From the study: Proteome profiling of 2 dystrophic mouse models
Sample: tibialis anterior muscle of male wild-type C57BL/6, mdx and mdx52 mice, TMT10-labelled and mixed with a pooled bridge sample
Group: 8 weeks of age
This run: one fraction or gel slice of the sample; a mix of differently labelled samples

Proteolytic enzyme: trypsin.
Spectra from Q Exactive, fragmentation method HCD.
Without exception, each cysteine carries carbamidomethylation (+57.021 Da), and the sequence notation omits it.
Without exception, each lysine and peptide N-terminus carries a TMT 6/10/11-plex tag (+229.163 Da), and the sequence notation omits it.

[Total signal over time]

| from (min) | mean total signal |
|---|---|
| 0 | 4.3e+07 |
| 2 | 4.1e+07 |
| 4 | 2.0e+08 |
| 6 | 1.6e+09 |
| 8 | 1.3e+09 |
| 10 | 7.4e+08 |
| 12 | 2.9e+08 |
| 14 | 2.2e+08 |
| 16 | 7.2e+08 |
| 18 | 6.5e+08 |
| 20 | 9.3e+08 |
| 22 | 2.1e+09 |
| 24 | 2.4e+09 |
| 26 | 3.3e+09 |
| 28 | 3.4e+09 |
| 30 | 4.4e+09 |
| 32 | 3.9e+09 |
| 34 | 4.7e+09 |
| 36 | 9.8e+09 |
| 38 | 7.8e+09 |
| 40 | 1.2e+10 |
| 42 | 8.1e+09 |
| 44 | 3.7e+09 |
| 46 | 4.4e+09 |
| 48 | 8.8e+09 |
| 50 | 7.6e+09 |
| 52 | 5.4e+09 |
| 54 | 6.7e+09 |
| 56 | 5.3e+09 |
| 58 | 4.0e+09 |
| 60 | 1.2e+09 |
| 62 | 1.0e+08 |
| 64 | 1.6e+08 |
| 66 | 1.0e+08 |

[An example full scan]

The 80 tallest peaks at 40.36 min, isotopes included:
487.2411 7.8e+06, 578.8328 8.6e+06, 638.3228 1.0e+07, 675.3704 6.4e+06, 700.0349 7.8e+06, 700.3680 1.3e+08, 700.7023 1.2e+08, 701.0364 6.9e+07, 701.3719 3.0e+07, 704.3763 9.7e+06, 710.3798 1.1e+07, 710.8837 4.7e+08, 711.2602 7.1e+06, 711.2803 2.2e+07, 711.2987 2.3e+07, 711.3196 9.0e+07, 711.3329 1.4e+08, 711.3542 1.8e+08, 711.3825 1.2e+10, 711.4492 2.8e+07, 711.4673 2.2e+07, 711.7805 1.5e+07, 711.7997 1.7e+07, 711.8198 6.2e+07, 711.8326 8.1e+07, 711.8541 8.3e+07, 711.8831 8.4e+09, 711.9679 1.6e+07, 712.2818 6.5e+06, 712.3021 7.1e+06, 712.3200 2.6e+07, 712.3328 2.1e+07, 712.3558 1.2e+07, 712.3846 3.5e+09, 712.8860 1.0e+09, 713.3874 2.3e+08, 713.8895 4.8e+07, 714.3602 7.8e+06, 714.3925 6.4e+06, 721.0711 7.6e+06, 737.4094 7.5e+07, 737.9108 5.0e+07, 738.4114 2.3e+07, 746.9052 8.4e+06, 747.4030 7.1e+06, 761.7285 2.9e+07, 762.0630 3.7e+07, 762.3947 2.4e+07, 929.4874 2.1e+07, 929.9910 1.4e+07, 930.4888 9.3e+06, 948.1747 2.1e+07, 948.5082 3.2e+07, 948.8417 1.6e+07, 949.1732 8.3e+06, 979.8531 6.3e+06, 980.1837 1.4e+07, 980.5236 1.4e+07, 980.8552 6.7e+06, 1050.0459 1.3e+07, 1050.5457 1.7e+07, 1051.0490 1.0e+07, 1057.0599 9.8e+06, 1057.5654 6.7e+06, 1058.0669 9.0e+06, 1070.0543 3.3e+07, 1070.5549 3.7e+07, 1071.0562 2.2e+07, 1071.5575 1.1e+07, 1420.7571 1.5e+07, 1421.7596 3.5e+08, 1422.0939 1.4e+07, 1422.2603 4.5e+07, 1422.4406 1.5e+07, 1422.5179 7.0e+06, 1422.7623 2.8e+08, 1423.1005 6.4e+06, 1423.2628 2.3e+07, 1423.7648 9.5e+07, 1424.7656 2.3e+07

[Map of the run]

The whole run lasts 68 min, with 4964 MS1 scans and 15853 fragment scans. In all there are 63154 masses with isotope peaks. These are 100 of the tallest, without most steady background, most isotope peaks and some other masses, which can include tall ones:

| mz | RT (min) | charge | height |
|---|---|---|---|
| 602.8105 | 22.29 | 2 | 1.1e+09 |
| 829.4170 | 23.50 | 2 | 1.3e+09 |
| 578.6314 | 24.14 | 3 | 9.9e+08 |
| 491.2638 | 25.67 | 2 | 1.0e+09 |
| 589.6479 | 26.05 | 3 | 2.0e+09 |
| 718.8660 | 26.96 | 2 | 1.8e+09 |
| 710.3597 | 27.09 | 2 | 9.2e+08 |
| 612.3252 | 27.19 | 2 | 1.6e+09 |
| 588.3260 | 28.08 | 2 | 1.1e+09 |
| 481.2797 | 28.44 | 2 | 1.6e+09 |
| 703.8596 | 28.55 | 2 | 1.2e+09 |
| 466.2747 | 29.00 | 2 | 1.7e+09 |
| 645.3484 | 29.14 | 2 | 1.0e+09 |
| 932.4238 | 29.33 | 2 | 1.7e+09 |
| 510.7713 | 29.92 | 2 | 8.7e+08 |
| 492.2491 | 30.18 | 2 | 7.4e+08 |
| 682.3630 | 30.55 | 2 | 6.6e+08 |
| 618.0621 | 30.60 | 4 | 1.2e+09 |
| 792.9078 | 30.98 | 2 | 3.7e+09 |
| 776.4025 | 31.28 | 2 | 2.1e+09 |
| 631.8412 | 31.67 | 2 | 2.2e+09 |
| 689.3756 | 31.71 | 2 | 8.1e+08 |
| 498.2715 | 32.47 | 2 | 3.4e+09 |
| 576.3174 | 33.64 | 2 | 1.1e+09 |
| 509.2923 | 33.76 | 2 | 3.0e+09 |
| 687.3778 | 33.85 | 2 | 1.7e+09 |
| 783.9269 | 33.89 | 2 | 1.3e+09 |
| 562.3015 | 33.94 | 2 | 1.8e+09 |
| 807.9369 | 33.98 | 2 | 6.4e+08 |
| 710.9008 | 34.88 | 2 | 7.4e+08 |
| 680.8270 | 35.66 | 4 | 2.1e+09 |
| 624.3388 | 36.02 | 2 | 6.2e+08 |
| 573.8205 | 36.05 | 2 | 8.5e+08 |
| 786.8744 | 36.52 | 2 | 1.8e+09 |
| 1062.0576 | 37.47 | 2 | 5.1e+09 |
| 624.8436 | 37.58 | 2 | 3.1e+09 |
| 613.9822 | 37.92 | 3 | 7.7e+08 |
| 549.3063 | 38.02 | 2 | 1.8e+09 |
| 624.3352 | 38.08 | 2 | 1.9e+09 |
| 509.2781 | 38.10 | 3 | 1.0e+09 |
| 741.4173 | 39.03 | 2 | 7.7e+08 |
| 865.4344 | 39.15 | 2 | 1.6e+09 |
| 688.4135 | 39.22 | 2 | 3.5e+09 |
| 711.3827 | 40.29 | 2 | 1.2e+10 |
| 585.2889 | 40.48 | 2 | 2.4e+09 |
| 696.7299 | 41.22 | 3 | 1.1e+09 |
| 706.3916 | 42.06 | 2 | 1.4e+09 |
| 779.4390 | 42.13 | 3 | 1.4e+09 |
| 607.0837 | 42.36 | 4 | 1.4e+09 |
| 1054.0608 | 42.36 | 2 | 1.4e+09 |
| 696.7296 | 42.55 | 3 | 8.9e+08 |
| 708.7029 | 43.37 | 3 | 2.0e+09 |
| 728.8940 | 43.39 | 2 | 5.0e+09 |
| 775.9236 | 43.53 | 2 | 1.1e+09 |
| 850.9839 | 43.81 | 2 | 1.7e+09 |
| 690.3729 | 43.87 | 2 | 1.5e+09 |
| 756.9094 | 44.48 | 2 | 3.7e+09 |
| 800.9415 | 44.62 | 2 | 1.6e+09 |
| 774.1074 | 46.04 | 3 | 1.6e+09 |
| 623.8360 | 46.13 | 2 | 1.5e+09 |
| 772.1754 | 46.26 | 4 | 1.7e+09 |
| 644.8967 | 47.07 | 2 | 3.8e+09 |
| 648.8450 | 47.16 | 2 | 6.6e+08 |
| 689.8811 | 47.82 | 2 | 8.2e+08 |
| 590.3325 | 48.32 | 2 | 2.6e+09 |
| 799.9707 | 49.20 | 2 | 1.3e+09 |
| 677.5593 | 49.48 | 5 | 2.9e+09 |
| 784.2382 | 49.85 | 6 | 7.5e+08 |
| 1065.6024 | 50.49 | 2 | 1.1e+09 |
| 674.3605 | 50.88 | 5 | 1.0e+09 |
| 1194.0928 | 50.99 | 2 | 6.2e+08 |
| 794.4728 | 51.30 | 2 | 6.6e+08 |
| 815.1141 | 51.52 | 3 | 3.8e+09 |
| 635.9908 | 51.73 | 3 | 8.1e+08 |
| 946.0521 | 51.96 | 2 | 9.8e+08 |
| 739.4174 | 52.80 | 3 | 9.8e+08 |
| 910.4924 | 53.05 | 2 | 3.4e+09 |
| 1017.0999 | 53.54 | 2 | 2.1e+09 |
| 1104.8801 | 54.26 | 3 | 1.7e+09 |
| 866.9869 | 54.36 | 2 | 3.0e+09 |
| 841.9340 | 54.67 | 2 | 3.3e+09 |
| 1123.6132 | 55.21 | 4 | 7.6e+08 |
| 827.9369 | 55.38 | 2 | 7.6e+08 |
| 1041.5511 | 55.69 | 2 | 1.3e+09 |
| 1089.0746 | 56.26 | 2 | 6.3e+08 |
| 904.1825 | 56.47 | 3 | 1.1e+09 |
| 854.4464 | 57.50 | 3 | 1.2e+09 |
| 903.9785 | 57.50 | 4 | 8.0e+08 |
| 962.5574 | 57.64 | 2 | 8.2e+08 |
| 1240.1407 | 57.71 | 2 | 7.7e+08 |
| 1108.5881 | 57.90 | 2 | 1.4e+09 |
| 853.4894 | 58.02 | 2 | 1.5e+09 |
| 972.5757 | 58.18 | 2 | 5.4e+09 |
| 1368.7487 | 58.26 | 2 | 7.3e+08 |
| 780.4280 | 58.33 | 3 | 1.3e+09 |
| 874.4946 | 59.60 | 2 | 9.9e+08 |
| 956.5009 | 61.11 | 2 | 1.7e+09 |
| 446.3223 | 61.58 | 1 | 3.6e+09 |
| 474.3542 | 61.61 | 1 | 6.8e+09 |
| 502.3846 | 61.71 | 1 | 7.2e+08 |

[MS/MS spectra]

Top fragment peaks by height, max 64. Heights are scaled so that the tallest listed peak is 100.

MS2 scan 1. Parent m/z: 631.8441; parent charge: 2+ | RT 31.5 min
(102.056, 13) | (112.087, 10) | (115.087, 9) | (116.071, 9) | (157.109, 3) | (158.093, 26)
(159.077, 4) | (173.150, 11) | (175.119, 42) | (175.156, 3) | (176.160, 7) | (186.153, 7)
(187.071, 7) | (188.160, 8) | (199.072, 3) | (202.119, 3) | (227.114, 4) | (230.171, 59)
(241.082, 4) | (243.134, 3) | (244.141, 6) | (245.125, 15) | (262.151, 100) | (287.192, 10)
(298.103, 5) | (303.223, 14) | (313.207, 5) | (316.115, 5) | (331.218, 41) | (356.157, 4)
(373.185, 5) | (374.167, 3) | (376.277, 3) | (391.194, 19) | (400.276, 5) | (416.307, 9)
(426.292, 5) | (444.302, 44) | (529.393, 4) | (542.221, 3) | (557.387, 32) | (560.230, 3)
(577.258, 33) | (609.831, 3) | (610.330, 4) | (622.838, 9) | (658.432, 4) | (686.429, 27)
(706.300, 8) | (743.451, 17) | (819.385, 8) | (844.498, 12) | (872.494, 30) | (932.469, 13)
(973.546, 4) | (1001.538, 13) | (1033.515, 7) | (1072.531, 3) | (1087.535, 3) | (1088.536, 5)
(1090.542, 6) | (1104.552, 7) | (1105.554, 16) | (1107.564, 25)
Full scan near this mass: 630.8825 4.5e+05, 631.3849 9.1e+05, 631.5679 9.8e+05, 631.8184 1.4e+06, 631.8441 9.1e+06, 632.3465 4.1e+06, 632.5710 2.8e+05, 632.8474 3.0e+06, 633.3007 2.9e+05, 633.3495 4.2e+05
ID: TLLEGEESR [near certain, 99%]
From: Keratin, type II cytoskeletal 1 (KRT1, P04264, Homo sapiens) (or a close relative), a common contaminant
Ion assignments: 102.056 imm E, 112.087 imm R-NH3, 157.109 y(1)-H2O+, 158.093 y(1)-NH3+, 159.077 internal EG-CO, 175.119 y(1)+, 187.071 internal EG, 230.171 whole tag, 243.134 internal LE, 244.141 y(2)-H2O+, 245.125 y(2)-NH3+, 262.151 y(2)+, 298.103 internal EGE-H2O, 303.223 a(1)+, 316.115 internal EGE, 331.218 b(1)+, 373.185 y(3)-H2O+, 374.167 y(3)-NH3+, 391.194 y(3)+, 416.307 a(2)+, 426.292 b(2)-H2O+, 444.302 b(2)+, 529.393 a(3)+, 557.387 b(3)+, 560.230 y(5)-NH3+, 577.258 y(5)+, 622.838 precursor-H2O++, 658.432 a(4)+, 686.429 b(4)+, 706.300 y(6)+, 743.451 b(5)+, 819.385 y(7)+, 844.498 a(6)+, 872.494 b(6)+, 932.469 y(8)+, 973.546 a(7)+, 1001.538 b(7)+

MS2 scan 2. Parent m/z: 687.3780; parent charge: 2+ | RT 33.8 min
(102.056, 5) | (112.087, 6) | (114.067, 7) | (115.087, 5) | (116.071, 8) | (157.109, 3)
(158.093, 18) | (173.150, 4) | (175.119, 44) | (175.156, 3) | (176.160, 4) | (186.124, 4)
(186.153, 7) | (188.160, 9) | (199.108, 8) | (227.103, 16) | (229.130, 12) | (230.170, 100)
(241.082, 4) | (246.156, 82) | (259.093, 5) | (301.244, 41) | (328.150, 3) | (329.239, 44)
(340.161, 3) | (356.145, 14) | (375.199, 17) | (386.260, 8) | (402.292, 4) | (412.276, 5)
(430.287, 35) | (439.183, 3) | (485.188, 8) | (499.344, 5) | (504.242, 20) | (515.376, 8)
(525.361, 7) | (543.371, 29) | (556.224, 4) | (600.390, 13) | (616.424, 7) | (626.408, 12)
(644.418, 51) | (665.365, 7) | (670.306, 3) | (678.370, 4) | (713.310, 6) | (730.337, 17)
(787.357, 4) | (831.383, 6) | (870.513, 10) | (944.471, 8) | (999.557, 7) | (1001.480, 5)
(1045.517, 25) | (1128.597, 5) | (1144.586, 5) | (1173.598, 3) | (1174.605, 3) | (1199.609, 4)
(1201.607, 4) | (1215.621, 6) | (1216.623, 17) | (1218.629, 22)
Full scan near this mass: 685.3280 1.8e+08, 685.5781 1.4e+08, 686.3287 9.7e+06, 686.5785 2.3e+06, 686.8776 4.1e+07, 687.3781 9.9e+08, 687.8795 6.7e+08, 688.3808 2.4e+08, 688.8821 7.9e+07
ID: VTLTPEEEAR [near certain, 99%]
From: L-lactate dehydrogenase A chain (Ldha, P06151)
Ion assignments: 102.056 imm E, 112.087 imm R-NH3, 157.109 y(1)-H2O+, 158.093 y(1)-NH3+, 175.119 y(1)+, 199.108 internal TP, 227.103 internal PE, 229.130 y(2)-NH3+, 230.170 whole tag, 241.082 internal EE-H2O, 246.156 y(2)+, 259.093 internal EE, 301.244 a(1)+, 328.150 internal TPE, 329.239 b(1)+, 356.145 internal PEE, 375.199 y(3)+, 402.292 a(2)+, 412.276 b(2)-H2O+, 430.287 b(2)+, 485.188 internal PEEE, 504.242 y(4)+, 515.376 a(3)+, 525.361 b(3)-H2O+, 543.371 b(3)+, 556.224 internal PEEEA, 616.424 a(4)+, 626.408 b(4)-H2O+, 644.418 b(4)+, 678.370 precursor-H2O++, 713.310 y(6)-NH3+, 730.337 y(6)+, 831.383 y(7)+, 870.513 b(6)+, 944.471 y(8)+, 999.557 b(7)+, 1045.517 y(9)+, 1128.597 b(8)+

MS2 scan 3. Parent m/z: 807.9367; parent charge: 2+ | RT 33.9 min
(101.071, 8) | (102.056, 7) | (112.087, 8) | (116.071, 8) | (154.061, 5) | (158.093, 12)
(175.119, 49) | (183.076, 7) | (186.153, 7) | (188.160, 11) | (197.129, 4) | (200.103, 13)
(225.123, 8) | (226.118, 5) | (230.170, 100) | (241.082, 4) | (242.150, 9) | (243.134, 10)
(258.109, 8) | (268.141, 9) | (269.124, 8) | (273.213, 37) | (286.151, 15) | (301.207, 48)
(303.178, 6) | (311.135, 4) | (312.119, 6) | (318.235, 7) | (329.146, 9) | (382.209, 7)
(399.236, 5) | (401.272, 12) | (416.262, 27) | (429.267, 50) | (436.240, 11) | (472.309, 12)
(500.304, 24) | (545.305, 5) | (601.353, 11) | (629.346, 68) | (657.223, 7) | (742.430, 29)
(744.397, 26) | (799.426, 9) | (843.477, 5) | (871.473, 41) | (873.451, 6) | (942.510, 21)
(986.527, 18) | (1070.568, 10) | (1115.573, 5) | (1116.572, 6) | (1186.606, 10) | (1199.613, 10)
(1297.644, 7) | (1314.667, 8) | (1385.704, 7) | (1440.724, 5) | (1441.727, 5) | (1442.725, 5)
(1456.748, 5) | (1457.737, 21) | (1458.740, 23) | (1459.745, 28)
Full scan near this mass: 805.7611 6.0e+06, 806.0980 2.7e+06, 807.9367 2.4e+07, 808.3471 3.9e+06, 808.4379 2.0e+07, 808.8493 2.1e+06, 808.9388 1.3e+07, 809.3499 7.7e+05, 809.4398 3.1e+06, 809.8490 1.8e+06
ID: AQAELEAQELQR [near certain, 99%]
From: Plectin (Plec, Q9QXS1)
Ion assignments: 101.071 imm Q, 102.056 imm E, 112.087 imm R-NH3, 158.093 y(1)-NH3+, 175.119 y(1)+, 200.103 internal QA, 225.123 internal EL-H2O, 230.170 whole tag, 242.150 internal LQ, 243.134 internal EL, 258.109 internal QE, 273.213 a(1)+, 286.151 y(2)-NH3+, 301.207 b(1)+, 303.178 y(2)+, 311.135 internal QAE-H2O, 329.146 internal QAE, 399.236 y(3)-NH3+, 401.272 a(2)+, 416.262 y(3)+, 429.267 b(2)+, 472.309 a(3)+, 500.304 b(3)+, 545.305 y(4)+, 601.353 a(4)+, 629.346 b(4)+, 742.430 b(5)+, 744.397 y(6)+, 799.426 precursor-NH3++, 843.477 a(6)+, 871.473 b(6)+, 873.451 y(7)+, 942.510 b(7)+, 986.527 y(8)+, 1070.568 b(8)+, 1115.573 y(9)+, 1116.572 y(9)+ iso1, 1186.606 y(10)+, 1199.613 b(9)+, 1297.644 y(11)-NH3+, 1314.667 y(11)+

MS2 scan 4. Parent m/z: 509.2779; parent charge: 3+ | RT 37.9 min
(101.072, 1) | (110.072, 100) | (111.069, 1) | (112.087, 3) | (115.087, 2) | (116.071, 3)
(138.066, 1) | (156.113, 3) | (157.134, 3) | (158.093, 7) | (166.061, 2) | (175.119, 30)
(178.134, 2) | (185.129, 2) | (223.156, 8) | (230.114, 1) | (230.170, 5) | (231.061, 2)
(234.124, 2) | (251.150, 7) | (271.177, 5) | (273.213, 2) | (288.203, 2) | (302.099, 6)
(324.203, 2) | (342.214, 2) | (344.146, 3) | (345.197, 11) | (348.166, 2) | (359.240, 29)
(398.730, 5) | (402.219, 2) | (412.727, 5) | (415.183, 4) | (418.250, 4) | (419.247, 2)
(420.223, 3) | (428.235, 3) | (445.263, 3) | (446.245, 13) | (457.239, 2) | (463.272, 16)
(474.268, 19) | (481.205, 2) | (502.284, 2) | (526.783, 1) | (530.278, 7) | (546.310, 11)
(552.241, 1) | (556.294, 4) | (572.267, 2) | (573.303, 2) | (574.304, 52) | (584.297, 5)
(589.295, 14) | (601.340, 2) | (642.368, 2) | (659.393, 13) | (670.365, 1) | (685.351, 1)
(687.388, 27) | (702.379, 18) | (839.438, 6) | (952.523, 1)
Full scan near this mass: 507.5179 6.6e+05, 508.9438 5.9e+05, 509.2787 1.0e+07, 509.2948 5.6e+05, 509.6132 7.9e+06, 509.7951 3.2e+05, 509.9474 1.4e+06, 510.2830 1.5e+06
ID: DTQLHLDDALR [near certain, 99%]
From: Myosin-4 (Myh4, Q5SX39) (or a close relative)
Ion assignments: 101.072 imm Q, 110.072 imm H, 112.087 imm R-NH3, 157.134 internal AL-CO, 158.093 y(1)-NH3+, 175.119 y(1)+, 185.129 internal AL, 223.156 internal LH-CO, 230.114 internal TQ, 230.170 whole tag, 231.061 internal DD, 251.150 internal LH, 271.177 y(2)-NH3+, 288.203 y(2)+, 302.099 internal DDA, 342.214 y(3)-NH3+, 344.146 internal LDD, 345.197 b(1)+, 359.240 y(3)+, 412.727 b(5)++, 415.183 internal LDDA, 418.250 a(2)+, 420.223 y(7)++, 428.235 b(2)-H2O+, 446.245 b(2)+, 457.239 y(4)-NH3+, 474.268 y(4)+, 481.205 internal HLDD, 526.783 b(7)++, 546.310 a(3)+, 556.294 b(3)-H2O+, 572.267 y(5)-NH3+, 574.304 b(3)+, 584.297 b(8)++, 589.295 y(5)+, 659.393 a(4)+, 670.365 b(4)-NH3+, 685.351 y(6)-NH3+, 687.388 b(4)+, 702.379 y(6)+, 839.438 y(7)+, 952.523 y(8)+

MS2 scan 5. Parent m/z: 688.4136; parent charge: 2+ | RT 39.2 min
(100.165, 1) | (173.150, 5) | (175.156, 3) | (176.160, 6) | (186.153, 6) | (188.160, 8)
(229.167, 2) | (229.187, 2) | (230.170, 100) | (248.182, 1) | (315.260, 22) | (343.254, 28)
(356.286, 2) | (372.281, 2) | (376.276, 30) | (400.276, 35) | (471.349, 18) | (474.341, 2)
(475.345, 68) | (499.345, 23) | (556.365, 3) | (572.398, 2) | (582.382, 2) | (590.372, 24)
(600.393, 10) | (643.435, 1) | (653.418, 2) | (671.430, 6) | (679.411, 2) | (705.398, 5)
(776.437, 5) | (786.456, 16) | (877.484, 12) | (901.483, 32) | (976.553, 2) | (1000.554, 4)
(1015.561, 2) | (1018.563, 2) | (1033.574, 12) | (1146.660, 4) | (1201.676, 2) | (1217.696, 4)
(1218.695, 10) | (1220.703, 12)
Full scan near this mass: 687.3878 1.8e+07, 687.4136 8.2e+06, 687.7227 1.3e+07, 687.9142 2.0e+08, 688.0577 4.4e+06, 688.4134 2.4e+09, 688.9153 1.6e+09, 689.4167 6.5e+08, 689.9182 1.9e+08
ID: LGVTADDVK [near certain, 99%]
From: Malate dehydrogenase, cytoplasmic (Mdh1, P14152)
Ion assignments: 230.170 whole tag, 315.260 a(1)+, 343.254 b(1)+, 372.281 a(2)+, 376.276 y(1)+, 400.276 b(2)+, 471.349 a(3)+, 475.345 y(2)+, 499.345 b(3)+, 572.398 a(4)+, 582.382 b(4)-H2O+, 590.372 y(3)+, 600.393 b(4)+, 643.435 a(5)+, 653.418 b(5)-H2O+, 671.430 b(5)+, 679.411 precursor-H2O++, 705.398 y(4)+, 776.437 y(5)+, 786.456 b(6)+, 877.484 y(6)+, 901.483 b(7)+, 976.553 y(7)+, 1000.554 b(8)+, 1015.561 y(8)-H2O+, 1033.574 y(8)+

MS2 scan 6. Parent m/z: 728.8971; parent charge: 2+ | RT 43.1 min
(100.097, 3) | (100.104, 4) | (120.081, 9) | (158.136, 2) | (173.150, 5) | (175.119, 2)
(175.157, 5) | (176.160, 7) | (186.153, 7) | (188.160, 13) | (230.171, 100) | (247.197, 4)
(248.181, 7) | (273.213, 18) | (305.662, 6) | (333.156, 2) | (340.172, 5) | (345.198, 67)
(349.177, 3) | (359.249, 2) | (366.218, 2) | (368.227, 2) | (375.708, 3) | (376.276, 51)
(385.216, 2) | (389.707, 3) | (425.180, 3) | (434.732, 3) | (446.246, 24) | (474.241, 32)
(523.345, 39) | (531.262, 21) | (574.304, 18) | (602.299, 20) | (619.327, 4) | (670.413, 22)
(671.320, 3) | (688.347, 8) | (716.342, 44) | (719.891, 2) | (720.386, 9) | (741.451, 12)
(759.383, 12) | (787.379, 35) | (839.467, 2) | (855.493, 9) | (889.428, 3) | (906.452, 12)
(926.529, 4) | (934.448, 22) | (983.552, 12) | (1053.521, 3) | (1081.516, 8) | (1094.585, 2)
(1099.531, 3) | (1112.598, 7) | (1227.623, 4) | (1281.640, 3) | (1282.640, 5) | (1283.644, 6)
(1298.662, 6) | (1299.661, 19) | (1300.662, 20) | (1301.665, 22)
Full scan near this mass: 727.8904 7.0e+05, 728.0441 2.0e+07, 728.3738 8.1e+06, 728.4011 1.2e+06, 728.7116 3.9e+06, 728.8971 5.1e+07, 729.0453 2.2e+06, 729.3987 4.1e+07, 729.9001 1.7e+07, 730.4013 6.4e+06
ID: DEGANAFFK [near certain, 99%]
From: ADP/ATP translocase 1 (Slc25a4, P48962)
Ion assignments: 120.081 imm F, 230.171 whole tag, 333.156 internal NAF, 345.198 b(1)+, 359.249 y(1)-NH3+, 376.276 y(1)+, 446.246 a(2)+, 474.241 b(2)+, 523.345 y(2)+, 531.262 b(3)+, 574.304 a(4)+, 602.299 b(4)+, 670.413 y(3)+, 688.347 a(5)+, 716.342 b(5)+, 719.891 precursor-H2O++, 720.386 precursor-NH3++, 741.451 y(4)+, 759.383 a(6)+, 787.379 b(6)+, 855.493 y(5)+, 906.452 a(7)+, 926.529 y(6)+, 934.448 b(7)+, 983.552 y(7)+, 1053.521 a(8)+, 1081.516 b(8)+, 1094.585 y(8)-H2O+, 1112.598 y(8)+

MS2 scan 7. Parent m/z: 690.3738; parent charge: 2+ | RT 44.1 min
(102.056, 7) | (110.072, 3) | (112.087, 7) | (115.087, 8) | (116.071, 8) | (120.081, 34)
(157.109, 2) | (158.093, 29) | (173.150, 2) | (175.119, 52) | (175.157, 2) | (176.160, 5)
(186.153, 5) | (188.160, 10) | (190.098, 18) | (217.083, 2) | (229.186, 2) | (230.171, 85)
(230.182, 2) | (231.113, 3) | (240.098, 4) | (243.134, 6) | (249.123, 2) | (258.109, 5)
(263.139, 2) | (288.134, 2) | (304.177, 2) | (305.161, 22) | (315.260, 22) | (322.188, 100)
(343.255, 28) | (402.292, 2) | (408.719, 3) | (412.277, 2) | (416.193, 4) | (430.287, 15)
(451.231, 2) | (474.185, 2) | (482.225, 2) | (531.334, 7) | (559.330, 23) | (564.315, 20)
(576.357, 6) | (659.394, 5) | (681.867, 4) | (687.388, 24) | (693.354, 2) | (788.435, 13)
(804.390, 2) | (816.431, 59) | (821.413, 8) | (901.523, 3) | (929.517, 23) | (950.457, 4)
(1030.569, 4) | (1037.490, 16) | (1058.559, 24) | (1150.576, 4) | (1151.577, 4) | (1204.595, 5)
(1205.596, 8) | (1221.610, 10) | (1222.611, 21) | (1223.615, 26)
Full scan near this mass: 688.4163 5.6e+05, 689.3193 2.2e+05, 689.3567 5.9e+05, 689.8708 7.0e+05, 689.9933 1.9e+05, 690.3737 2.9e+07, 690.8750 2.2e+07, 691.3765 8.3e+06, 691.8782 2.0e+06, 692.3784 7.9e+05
ID: LSEQELEFR [near certain, 99%]
From: MICOS complex subunit Mic60 (Immt, Q8CAQ8)
Ion assignments: 102.056 imm E, 112.087 imm R-NH3, 120.081 imm F, 157.109 y(1)-H2O+, 158.093 y(1)-NH3+, 175.119 y(1)+, 217.083 internal SE, 230.171 whole tag, 240.098 internal EQ-H2O, 243.134 internal EL, 258.109 internal EQ, 304.177 y(2)-H2O+, 305.161 y(2)-NH3+, 315.260 a(1)+, 322.188 y(2)+, 343.255 b(1)+, 402.292 a(2)+, 412.277 b(2)-H2O+, 430.287 b(2)+, 451.231 y(3)+, 474.185 internal SEQE, 531.334 a(3)+, 559.330 b(3)+, 564.315 y(4)+, 659.394 a(4)+, 687.388 b(4)+, 693.354 y(5)+, 788.435 a(5)+, 804.390 y(6)-NH3+, 816.431 b(5)+, 821.413 y(6)+, 901.523 a(6)+, 929.517 b(6)+, 950.457 y(7)+, 1030.569 a(7)+, 1037.490 y(8)+, 1058.559 b(7)+

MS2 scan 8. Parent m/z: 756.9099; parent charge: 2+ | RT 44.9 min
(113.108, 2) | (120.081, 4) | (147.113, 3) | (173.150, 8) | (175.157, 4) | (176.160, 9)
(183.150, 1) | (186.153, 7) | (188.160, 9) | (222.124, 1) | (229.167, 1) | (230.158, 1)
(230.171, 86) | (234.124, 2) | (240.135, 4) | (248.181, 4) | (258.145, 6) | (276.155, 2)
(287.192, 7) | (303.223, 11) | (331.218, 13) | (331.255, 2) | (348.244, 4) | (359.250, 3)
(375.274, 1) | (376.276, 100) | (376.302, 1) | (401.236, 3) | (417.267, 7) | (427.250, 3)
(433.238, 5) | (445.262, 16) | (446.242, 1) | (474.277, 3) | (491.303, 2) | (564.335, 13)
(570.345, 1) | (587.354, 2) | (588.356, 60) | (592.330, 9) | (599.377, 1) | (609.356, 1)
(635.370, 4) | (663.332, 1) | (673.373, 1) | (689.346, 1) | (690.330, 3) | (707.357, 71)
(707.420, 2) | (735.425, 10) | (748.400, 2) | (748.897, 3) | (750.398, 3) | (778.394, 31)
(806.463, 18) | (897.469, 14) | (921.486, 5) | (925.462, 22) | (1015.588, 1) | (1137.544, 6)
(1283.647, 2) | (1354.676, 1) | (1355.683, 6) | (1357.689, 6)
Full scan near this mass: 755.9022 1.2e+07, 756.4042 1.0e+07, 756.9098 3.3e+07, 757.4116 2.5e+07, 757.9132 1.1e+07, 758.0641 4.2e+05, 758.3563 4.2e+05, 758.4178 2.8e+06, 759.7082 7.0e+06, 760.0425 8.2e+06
ID: TNFDAFPDK [near certain, 99%]
From: Glycogen phosphorylase, muscle form (Pygm, Q9WUB3)
Ion assignments: 120.081 imm F, 230.171 whole tag, 303.223 a(1)+, 331.218 b(1)+, 359.250 y(1)-NH3+, 376.276 y(1)+, 417.267 a(2)+, 427.250 b(2)-H2O+, 445.262 b(2)+, 474.277 y(2)-NH3+, 491.303 y(2)+, 564.335 a(3)+, 570.345 y(3)-H2O+, 588.356 y(3)+, 592.330 b(3)+, 689.346 b(4)-H2O+, 690.330 b(4)-NH3+, 707.357 b(4)+, 735.425 y(4)+, 748.400 precursor-NH3++, 748.897 precursor-NH3++ iso1, 750.398 a(5)+, 778.394 b(5)+, 806.463 y(5)+, 897.469 a(6)+, 921.486 y(6)+, 925.462 b(6)+, 1137.544 b(8)+

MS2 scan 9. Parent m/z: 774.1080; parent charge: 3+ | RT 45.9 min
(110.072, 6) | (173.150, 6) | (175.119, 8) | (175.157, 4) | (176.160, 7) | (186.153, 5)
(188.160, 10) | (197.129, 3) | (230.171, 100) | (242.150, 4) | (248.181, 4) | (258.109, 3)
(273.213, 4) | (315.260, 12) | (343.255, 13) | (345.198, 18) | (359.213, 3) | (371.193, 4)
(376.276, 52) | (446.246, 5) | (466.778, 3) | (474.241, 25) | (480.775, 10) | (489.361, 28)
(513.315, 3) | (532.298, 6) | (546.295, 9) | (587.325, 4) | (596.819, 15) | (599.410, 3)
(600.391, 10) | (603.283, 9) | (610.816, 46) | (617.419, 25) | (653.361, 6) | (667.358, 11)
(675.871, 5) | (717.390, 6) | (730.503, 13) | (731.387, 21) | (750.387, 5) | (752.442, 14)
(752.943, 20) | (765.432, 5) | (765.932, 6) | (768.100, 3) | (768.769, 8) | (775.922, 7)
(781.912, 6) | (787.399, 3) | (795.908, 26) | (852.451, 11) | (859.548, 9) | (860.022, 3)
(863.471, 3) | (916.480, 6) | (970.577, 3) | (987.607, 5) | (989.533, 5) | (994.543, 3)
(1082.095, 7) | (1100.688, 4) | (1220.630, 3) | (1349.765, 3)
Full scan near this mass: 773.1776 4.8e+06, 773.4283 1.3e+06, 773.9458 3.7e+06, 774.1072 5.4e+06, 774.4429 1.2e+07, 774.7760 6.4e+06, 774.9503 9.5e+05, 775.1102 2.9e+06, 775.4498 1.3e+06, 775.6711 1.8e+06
ID: DEEKMELQEIQLK [toss-up, 50%]; DEEKMEIQEIQLK [toss-up, 50%]
The sequence fits with Ile and with Leu.
From: Tropomyosin alpha-1 chain (Tpm1, P58771) (or a close relative)
Ion assignments under the best match: 230.171 whole tag, 242.150 internal LQ, 258.109 internal QE, 345.198 b(1)+, 371.193 internal ELQ, 376.276 y(1)+, 446.246 a(2)+, 474.241 b(2)+, 480.775 b(4)++, 489.361 y(2)+, 546.295 b(5)++, 599.410 y(3)-H2O+, 600.391 y(3)-NH3+, 603.283 b(3)+, 610.816 b(6)++, 617.419 y(3)+, 667.358 b(7)++, 730.503 y(4)+, 731.387 b(8)++, 768.100 precursor-H2O+++, 787.399 b(9)-NH3++, 795.908 b(9)++, 852.451 b(10)++, 859.548 y(5)+, 916.480 b(11)++, 970.577 y(6)-NH3+, 987.607 y(6)+, 1100.688 y(7)+, 1220.630 b(6)+

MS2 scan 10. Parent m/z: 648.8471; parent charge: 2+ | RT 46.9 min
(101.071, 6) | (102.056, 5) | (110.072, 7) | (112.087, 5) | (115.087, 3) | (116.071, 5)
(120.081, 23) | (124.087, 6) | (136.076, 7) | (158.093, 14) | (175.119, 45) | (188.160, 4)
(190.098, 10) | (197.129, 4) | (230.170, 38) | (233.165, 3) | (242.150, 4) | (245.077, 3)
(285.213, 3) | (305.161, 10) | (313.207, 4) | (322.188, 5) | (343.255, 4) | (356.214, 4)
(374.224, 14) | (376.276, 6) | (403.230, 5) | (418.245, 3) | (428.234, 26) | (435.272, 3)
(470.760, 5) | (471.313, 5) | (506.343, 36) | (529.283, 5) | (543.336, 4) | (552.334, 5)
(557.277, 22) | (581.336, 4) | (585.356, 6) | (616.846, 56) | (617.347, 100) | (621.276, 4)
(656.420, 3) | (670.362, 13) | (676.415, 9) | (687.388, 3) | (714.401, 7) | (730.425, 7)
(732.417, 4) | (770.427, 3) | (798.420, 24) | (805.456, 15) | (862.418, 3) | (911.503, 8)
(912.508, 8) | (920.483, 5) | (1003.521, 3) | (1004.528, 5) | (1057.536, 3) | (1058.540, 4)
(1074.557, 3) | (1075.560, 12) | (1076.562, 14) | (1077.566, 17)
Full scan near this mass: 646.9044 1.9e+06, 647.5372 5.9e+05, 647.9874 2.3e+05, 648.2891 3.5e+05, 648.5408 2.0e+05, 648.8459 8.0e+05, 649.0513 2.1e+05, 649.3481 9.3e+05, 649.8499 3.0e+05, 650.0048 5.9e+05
ID: M[Oxidation]DELQLFR [near certain, 99%]
From: Transitional endoplasmic reticulum ATPase (Vcp, Q01853)
Ion assignments: 101.071 imm Q, 102.056 imm E, 112.087 imm R-NH3, 120.081 imm F, 158.093 y(1)-NH3+, 175.119 y(1)+, 230.170 whole tag, 305.161 y(2)-NH3+, 322.188 y(2)+, 403.230 y(6)++, 418.245 y(3)-NH3+, 428.234 b(2)-CH4SO+, 435.272 y(3)+, 557.277 b(3)-CH4SO+, 616.846 precursor-CH4SO++, 621.276 b(3)+, 670.362 b(4)-CH4SO+, 676.415 y(5)+, 798.420 b(5)-CH4SO+, 805.456 y(6)+, 862.418 b(5)+, 911.503 b(6)-CH4SO+, 912.508 b(6)-CH4SO+ iso1, 920.483 y(7)+

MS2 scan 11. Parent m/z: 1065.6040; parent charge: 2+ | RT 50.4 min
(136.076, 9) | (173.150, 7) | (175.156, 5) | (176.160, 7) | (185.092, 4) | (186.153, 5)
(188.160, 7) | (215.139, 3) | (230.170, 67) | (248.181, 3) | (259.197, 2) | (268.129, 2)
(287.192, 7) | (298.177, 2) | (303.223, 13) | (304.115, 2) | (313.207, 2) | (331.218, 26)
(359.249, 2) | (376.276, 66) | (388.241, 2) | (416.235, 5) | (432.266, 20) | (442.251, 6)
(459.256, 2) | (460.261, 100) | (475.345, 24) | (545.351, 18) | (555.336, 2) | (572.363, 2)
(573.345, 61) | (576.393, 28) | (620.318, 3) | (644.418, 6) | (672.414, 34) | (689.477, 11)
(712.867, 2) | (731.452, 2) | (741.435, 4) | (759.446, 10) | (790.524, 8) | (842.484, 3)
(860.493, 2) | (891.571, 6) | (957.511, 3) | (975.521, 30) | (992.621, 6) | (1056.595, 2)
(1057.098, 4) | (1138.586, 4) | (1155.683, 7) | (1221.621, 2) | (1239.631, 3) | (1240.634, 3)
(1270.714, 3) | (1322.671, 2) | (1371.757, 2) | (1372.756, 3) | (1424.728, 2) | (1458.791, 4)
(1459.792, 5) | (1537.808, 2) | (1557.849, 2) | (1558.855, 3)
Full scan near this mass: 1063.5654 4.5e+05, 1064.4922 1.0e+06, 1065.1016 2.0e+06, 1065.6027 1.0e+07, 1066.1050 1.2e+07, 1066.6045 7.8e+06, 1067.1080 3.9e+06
ID: TEIVSTDYTTTLTVK [near certain, 99%]
From: Titin (Ttn, A2ASS6)
Ion assignments: 136.076 imm Y, 215.139 internal TL, 230.170 whole tag, 303.223 a(1)+, 304.115 internal STD, 331.218 b(1)+, 359.249 y(1)-NH3+, 376.276 y(1)+, 432.266 a(2)+, 442.251 b(2)-H2O+, 460.261 b(2)+, 475.345 y(2)+, 545.351 a(3)+, 555.336 b(3)-H2O+, 573.345 b(3)+, 576.393 y(3)+, 644.418 a(4)+, 672.414 b(4)+, 689.477 y(4)+, 731.452 a(5)+, 741.435 b(5)-H2O+, 759.446 b(5)+, 790.524 y(5)+, 842.484 b(6)-H2O+, 860.493 b(6)+, 891.571 y(6)+, 957.511 b(7)-H2O+, 975.521 b(7)+, 992.621 y(7)+, 1056.595 precursor-H2O++, 1057.098 precursor-NH3++, 1138.586 b(8)+, 1155.683 y(8)+, 1221.621 b(9)-H2O+, 1239.631 b(9)+, 1240.634 b(9)+ iso1, 1270.714 y(9)+, 1322.671 b(10)-H2O+, 1371.757 y(10)+, 1372.756 y(10)+ iso1, 1458.791 y(11)+, 1459.792 y(11)+ iso1, 1557.849 y(12)+, 1558.855 y(12)+ iso1

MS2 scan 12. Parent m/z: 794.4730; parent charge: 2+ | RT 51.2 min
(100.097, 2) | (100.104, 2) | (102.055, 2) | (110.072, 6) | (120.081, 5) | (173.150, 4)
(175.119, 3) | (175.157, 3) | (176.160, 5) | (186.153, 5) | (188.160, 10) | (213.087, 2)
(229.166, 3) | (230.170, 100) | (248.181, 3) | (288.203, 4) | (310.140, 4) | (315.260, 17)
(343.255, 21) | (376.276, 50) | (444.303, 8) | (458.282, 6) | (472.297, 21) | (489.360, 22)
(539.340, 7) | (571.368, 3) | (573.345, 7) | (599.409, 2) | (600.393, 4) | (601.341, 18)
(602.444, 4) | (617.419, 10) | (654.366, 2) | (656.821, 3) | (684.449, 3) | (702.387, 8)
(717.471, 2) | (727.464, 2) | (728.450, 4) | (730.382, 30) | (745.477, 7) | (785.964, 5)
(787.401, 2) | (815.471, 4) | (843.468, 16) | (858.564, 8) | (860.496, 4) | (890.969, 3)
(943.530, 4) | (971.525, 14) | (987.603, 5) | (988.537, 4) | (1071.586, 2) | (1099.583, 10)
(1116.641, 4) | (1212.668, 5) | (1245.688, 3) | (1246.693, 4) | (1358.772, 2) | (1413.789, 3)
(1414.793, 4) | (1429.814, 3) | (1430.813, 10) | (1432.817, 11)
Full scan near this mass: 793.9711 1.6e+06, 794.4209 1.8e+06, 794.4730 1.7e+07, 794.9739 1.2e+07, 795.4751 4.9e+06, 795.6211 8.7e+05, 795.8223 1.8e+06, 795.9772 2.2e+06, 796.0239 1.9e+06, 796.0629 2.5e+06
ID: LEEELQQLK [near certain, 99%]
From: Cytoskeleton-associated protein 4 (Ckap4, Q8BMK4)
Ion assignments: 102.055 imm E, 230.170 whole tag, 315.260 a(1)+, 343.255 b(1)+, 376.276 y(1)+, 444.303 a(2)+, 472.297 b(2)+, 489.360 y(2)+, 573.345 a(3)+, 599.409 y(3)-H2O+, 600.393 y(3)-NH3+, 601.341 b(3)+, 617.419 y(3)+, 702.387 a(4)+, 727.464 y(4)-H2O+, 728.450 y(4)-NH3+, 730.382 b(4)+, 745.477 y(4)+, 785.964 precursor-NH3++, 815.471 a(5)+, 843.468 b(5)+, 858.564 y(5)+, 943.530 a(6)+, 971.525 b(6)+, 987.603 y(6)+, 1071.586 a(7)+, 1099.583 b(7)+, 1116.641 y(7)+, 1212.668 b(8)+, 1245.688 y(8)+, 1246.693 y(8)+ iso1

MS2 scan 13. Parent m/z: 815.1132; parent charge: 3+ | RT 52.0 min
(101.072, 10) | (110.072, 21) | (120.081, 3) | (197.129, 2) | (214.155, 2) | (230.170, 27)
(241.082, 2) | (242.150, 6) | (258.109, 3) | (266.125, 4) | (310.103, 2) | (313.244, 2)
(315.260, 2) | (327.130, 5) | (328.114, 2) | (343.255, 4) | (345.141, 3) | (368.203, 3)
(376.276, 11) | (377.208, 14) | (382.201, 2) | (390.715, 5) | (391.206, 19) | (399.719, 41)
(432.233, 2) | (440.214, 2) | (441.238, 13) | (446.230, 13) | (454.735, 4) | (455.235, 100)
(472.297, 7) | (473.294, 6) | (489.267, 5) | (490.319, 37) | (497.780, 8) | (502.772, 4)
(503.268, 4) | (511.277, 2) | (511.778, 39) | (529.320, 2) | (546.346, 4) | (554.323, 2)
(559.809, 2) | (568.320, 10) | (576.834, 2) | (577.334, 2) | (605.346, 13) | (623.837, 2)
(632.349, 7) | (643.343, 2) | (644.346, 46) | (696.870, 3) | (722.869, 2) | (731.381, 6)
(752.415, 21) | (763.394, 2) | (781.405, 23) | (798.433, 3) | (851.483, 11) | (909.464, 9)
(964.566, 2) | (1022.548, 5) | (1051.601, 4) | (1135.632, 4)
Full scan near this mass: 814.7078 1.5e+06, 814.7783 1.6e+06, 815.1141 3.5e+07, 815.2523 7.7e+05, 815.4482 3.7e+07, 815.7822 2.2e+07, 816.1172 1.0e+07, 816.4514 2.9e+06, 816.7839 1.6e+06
ID: LEGDHQLLQESLVFDNK [near certain, 99%]
From: Alpha-actinin-3 (Actn3, O88990)
Ion assignments: 101.072 imm Q, 110.072 imm H, 120.081 imm F, 214.155 internal QL-CO, 230.170 whole tag, 242.150 internal QL, 258.109 internal QE, 266.125 internal HQ, 315.260 a(1)+, 327.130 internal QES-H2O, 343.255 b(1)+, 345.141 internal QES, 376.276 y(1)+, 382.201 b(5)-H2O++, 391.206 b(5)++, 446.230 b(6)-H2O++, 455.235 b(6)++, 472.297 b(2)+, 473.294 y(2)-NH3+, 490.319 y(2)+, 502.772 b(7)-H2O++, 503.268 b(7)-NH3++, 511.778 b(7)++, 529.320 b(3)+, 559.809 b(8)-NH3++, 568.320 b(8)++, 605.346 y(3)+, 623.837 b(9)-NH3++, 632.349 b(9)++, 644.346 b(4)+, 696.870 b(10)++, 731.381 b(11)-H2O++, 752.415 y(4)+, 763.394 b(5)-H2O+, 781.405 b(5)+, 851.483 y(5)+, 909.464 b(6)+, 964.566 y(6)+, 1022.548 b(7)+, 1051.601 y(7)+, 1135.632 b(8)+

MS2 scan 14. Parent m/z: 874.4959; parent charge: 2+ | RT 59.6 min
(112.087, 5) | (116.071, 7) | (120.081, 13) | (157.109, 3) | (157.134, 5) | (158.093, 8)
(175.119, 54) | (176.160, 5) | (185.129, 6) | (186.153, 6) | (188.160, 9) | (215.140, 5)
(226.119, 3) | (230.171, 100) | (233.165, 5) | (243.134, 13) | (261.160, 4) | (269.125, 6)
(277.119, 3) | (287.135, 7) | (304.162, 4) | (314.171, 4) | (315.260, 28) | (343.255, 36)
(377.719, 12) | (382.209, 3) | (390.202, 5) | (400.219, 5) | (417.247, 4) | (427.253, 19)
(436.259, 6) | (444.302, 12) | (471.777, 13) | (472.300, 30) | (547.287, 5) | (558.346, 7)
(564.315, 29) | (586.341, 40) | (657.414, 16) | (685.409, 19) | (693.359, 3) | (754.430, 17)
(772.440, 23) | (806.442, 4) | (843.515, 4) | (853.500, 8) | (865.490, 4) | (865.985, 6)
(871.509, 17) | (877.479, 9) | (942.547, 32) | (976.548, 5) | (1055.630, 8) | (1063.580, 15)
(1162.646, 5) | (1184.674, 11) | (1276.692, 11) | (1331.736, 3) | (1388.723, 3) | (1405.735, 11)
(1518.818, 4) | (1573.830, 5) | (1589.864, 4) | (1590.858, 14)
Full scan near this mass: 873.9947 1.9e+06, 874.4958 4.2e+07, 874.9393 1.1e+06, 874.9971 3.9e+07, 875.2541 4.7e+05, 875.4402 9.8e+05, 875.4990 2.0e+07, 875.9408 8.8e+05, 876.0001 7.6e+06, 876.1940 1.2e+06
ID: LENVSVALEFLER [near certain, 99%]
From: Filamin-C (Flnc, Q8VHX6)
Ion assignments: 112.087 imm R-NH3, 120.081 imm F, 157.109 y(1)-H2O+, 157.134 internal AL-CO, 158.093 y(1)-NH3+, 175.119 y(1)+, 185.129 internal AL, 215.140 internal LE-CO, 230.171 whole tag, 233.165 internal FL-CO, 243.134 internal LE, 261.160 internal FL, 277.119 internal EF, 287.135 y(2)-NH3+, 304.162 y(2)+, 314.171 internal ALE, 315.260 a(1)+, 343.255 b(1)+, 390.202 internal LEF, 400.219 y(3)-NH3+, 417.247 y(3)+, 444.302 a(2)+, 472.300 b(2)+, 547.287 y(4)-NH3+, 558.346 a(3)+, 564.315 y(4)+, 586.341 b(3)+, 657.414 a(4)+, 685.409 b(4)+, 693.359 y(5)+, 754.430 b(5)-H2O+, 772.440 b(5)+, 806.442 y(6)+, 843.515 a(6)+, 853.500 b(6)-H2O+, 865.490 precursor-H2O++, 865.985 precursor-NH3++, 871.509 b(6)+, 877.479 y(7)+, 942.547 b(7)+, 976.548 y(8)+, 1055.630 b(8)+, 1063.580 y(9)+, 1162.646 y(10)+, 1184.674 b(9)+, 1276.692 y(11)+, 1331.736 b(10)+, 1405.735 y(12)+

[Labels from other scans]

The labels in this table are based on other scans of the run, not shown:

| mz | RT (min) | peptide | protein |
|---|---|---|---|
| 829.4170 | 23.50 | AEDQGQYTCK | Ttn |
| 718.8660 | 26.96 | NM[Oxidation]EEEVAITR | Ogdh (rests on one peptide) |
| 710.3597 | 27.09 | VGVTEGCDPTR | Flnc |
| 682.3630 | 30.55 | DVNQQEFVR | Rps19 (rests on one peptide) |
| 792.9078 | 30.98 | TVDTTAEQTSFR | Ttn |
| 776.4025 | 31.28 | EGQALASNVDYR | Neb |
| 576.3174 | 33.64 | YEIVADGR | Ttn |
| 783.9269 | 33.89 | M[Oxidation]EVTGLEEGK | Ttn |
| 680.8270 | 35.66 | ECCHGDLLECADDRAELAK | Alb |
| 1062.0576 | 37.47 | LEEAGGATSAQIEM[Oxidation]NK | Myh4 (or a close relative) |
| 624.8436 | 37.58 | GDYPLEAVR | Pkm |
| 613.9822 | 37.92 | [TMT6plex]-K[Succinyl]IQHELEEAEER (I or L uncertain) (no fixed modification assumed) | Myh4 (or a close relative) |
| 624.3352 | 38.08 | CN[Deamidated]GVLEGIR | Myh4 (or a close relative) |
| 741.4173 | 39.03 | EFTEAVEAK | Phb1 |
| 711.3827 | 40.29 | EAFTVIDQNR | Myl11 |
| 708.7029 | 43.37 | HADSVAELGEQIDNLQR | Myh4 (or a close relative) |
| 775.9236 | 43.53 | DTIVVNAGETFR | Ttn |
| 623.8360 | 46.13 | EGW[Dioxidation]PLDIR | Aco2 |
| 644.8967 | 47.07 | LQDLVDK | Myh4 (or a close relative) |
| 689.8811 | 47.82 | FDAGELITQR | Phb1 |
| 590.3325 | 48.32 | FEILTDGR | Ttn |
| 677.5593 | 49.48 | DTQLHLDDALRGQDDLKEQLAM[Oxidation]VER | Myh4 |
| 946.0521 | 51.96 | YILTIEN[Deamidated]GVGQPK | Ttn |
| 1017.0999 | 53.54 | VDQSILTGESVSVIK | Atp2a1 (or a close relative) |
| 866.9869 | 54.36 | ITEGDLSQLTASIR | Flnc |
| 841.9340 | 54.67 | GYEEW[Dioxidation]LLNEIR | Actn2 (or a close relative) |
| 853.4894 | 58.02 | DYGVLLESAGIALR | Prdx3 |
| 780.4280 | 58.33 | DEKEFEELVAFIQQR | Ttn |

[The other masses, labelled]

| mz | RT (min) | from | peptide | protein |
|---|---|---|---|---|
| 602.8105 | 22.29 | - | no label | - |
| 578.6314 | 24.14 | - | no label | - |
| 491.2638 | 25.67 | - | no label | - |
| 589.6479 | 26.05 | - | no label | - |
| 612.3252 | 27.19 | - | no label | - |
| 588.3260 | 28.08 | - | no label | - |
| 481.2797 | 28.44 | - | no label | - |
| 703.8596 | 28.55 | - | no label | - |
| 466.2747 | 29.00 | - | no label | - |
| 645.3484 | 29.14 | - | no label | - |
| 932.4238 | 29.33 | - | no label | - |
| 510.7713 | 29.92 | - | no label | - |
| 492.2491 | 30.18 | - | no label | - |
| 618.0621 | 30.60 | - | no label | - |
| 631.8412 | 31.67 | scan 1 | TLLEGEESR | KRT1 of Homo sapiens (or a close relative), a contaminant |
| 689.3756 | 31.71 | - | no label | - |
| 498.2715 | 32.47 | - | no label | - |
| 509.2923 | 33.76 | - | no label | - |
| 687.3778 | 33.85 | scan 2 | VTLTPEEEAR | Ldha |
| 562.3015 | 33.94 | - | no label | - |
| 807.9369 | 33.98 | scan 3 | AQAELEAQELQR | Plec |
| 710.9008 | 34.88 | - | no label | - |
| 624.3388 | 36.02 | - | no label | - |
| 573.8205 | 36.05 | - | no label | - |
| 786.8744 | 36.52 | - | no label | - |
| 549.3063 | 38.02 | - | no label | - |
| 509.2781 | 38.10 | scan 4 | DTQLHLDDALR | Myh4 (or a close relative) |
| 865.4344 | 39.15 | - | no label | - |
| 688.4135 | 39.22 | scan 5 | LGVTADDVK | Mdh1 |
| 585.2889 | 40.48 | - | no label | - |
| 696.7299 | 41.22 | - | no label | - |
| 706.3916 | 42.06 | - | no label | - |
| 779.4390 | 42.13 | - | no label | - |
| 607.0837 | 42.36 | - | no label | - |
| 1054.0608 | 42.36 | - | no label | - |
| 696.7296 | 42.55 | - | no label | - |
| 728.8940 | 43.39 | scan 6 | DEGANAFFK | Slc25a4 |
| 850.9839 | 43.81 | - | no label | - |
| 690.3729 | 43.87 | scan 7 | LSEQELEFR | Immt |
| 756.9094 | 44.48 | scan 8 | TNFDAFPDK | Pygm |
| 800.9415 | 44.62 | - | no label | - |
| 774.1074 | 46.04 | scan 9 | DEEKMELQEIQLK (I or L uncertain) | Tpm1 (or a close relative) |
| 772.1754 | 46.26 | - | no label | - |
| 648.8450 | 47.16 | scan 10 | M[Oxidation]DELQLFR | Vcp |
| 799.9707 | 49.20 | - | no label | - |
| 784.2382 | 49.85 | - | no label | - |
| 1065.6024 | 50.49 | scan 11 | TEIVSTDYTTTLTVK | Ttn |
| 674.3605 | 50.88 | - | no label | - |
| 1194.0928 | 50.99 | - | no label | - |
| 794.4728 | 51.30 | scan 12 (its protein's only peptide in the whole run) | LEEELQQLK | Ckap4 (rests on one peptide) |
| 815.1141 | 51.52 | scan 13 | LEGDHQLLQESLVFDNK | Actn3 |
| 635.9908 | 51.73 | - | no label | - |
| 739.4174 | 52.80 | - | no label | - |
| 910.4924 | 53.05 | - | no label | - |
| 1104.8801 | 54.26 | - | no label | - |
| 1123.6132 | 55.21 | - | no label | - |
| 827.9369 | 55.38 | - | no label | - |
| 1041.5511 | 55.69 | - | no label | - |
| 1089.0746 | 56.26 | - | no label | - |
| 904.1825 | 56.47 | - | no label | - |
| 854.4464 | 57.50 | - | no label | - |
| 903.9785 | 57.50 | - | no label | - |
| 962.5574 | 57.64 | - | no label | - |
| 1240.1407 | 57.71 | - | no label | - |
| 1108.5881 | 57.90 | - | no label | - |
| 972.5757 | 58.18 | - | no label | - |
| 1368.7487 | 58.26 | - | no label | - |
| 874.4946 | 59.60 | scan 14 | LENVSVALEFLER | Flnc |
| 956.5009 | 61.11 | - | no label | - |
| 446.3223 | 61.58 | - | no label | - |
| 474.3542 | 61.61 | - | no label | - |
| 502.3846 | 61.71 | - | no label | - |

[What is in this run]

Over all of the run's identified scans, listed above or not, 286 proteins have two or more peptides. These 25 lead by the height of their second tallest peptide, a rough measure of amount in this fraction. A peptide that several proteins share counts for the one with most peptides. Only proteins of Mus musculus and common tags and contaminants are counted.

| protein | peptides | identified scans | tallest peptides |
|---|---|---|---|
| Myosin-4 (Myh4, Q5SX39) | 81 | 164 | 5.1e+09 3.8e+09 2.9e+09 |
| Titin (Ttn, A2ASS6) | 174 | 256 | 3.7e+09 2.6e+09 1.3e+09 |
| Filamin-C (Flnc, Q8VHX6) | 10 | 13 | 3.0e+09 9.9e+08 9.2e+08 |
| Alpha-actinin-2 (Actn2, Q9JI91) | 11 | 26 | 3.3e+09 9.0e+08 4.9e+08 |
| Prohibitin 1 (Phb1, P67778) | 2 | 2 | 8.2e+08 7.7e+08 |
| Actin, alpha skeletal muscle (Acta1, P68134) | 11 | 18 | 9.0e+08 7.4e+08 6.5e+08 |
| Myomesin-1 (Myom1, Q62234) | 10 | 19 | 5.7e+08 5.0e+08 2.8e+08 |
| Fructose-bisphosphate aldolase A (Aldoa, P05064) | 7 | 9 | 3.3e+09 4.1e+08 1.1e+08 |
| Sarcoplasmic/endoplasmic reticulum calcium ATPase 1 (Atp2a1, Q8R429) | 18 | 31 | 2.1e+09 3.9e+08 1.1e+08 |
| Aconitate hydratase, mitochondrial (Aco2, Q99KI0) | 7 | 17 | 1.5e+09 3.7e+08 4.2e+07 |
| Nebulin (Neb, A0A571BF58) | 38 | 47 | 2.1e+09 2.9e+08 2.2e+08 |
| Glycogen phosphorylase, muscle form (Pygm, Q9WUB3) | 14 | 17 | 3.7e+09 2.8e+08 1.1e+08 |
| Tropomyosin alpha-1 chain (Tpm1, P58771) | 23 | 40 | 1.6e+09 2.3e+08 1.7e+08 |
| Plectin (Plec, Q9QXS1) | 29 | 32 | 6.4e+08 2.3e+08 7.0e+07 |
| Myosin regulatory light chain 11 (Myl11, P97457) | 13 | 51 | 1.2e+10 2.2e+08 1.7e+08 |
| Myosin regulatory light chain 12B (Myl12b, Q3THE2) (or a close relative) | 2 | 3 | 2.7e+08 2.1e+08 |
| Tropomyosin beta chain (Tpm2, P58774) | 9 | 14 | 2.4e+08 2.0e+08 2.0e+07 |
| Long-chain-fatty-acid--CoA ligase 1 (Acsl1, P41216) | 4 | 5 | 3.6e+08 1.9e+08 1.1e+08 |
| AHNAK nucleoprotein (Ahnak, E9Q616) | 11 | 11 | 3.2e+08 1.7e+08 1.5e+08 |
| Obscurin (Obscn, A2AAJ9) | 11 | 13 | 5.2e+08 1.6e+08 1.0e+08 |
| Caveolae-associated protein 1 (Cavin1, O54724) | 2 | 2 | 1.6e+08 1.6e+08 |
| Albumin (Alb, P07724) | 11 | 25 | 2.1e+09 1.4e+08 3.7e+07 |
| Creatine kinase M-type (Ckm, P07310) | 7 | 10 | 2.9e+08 1.3e+08 5.3e+07 |
| Aspartate aminotransferase, cytoplasmic (Got1, P05201) | 6 | 8 | 2.9e+08 1.3e+08 4.1e+07 |
| ADP/ATP translocase 1 (Slc25a4, P48962) | 2 | 8 | 5.0e+09 1.2e+08 |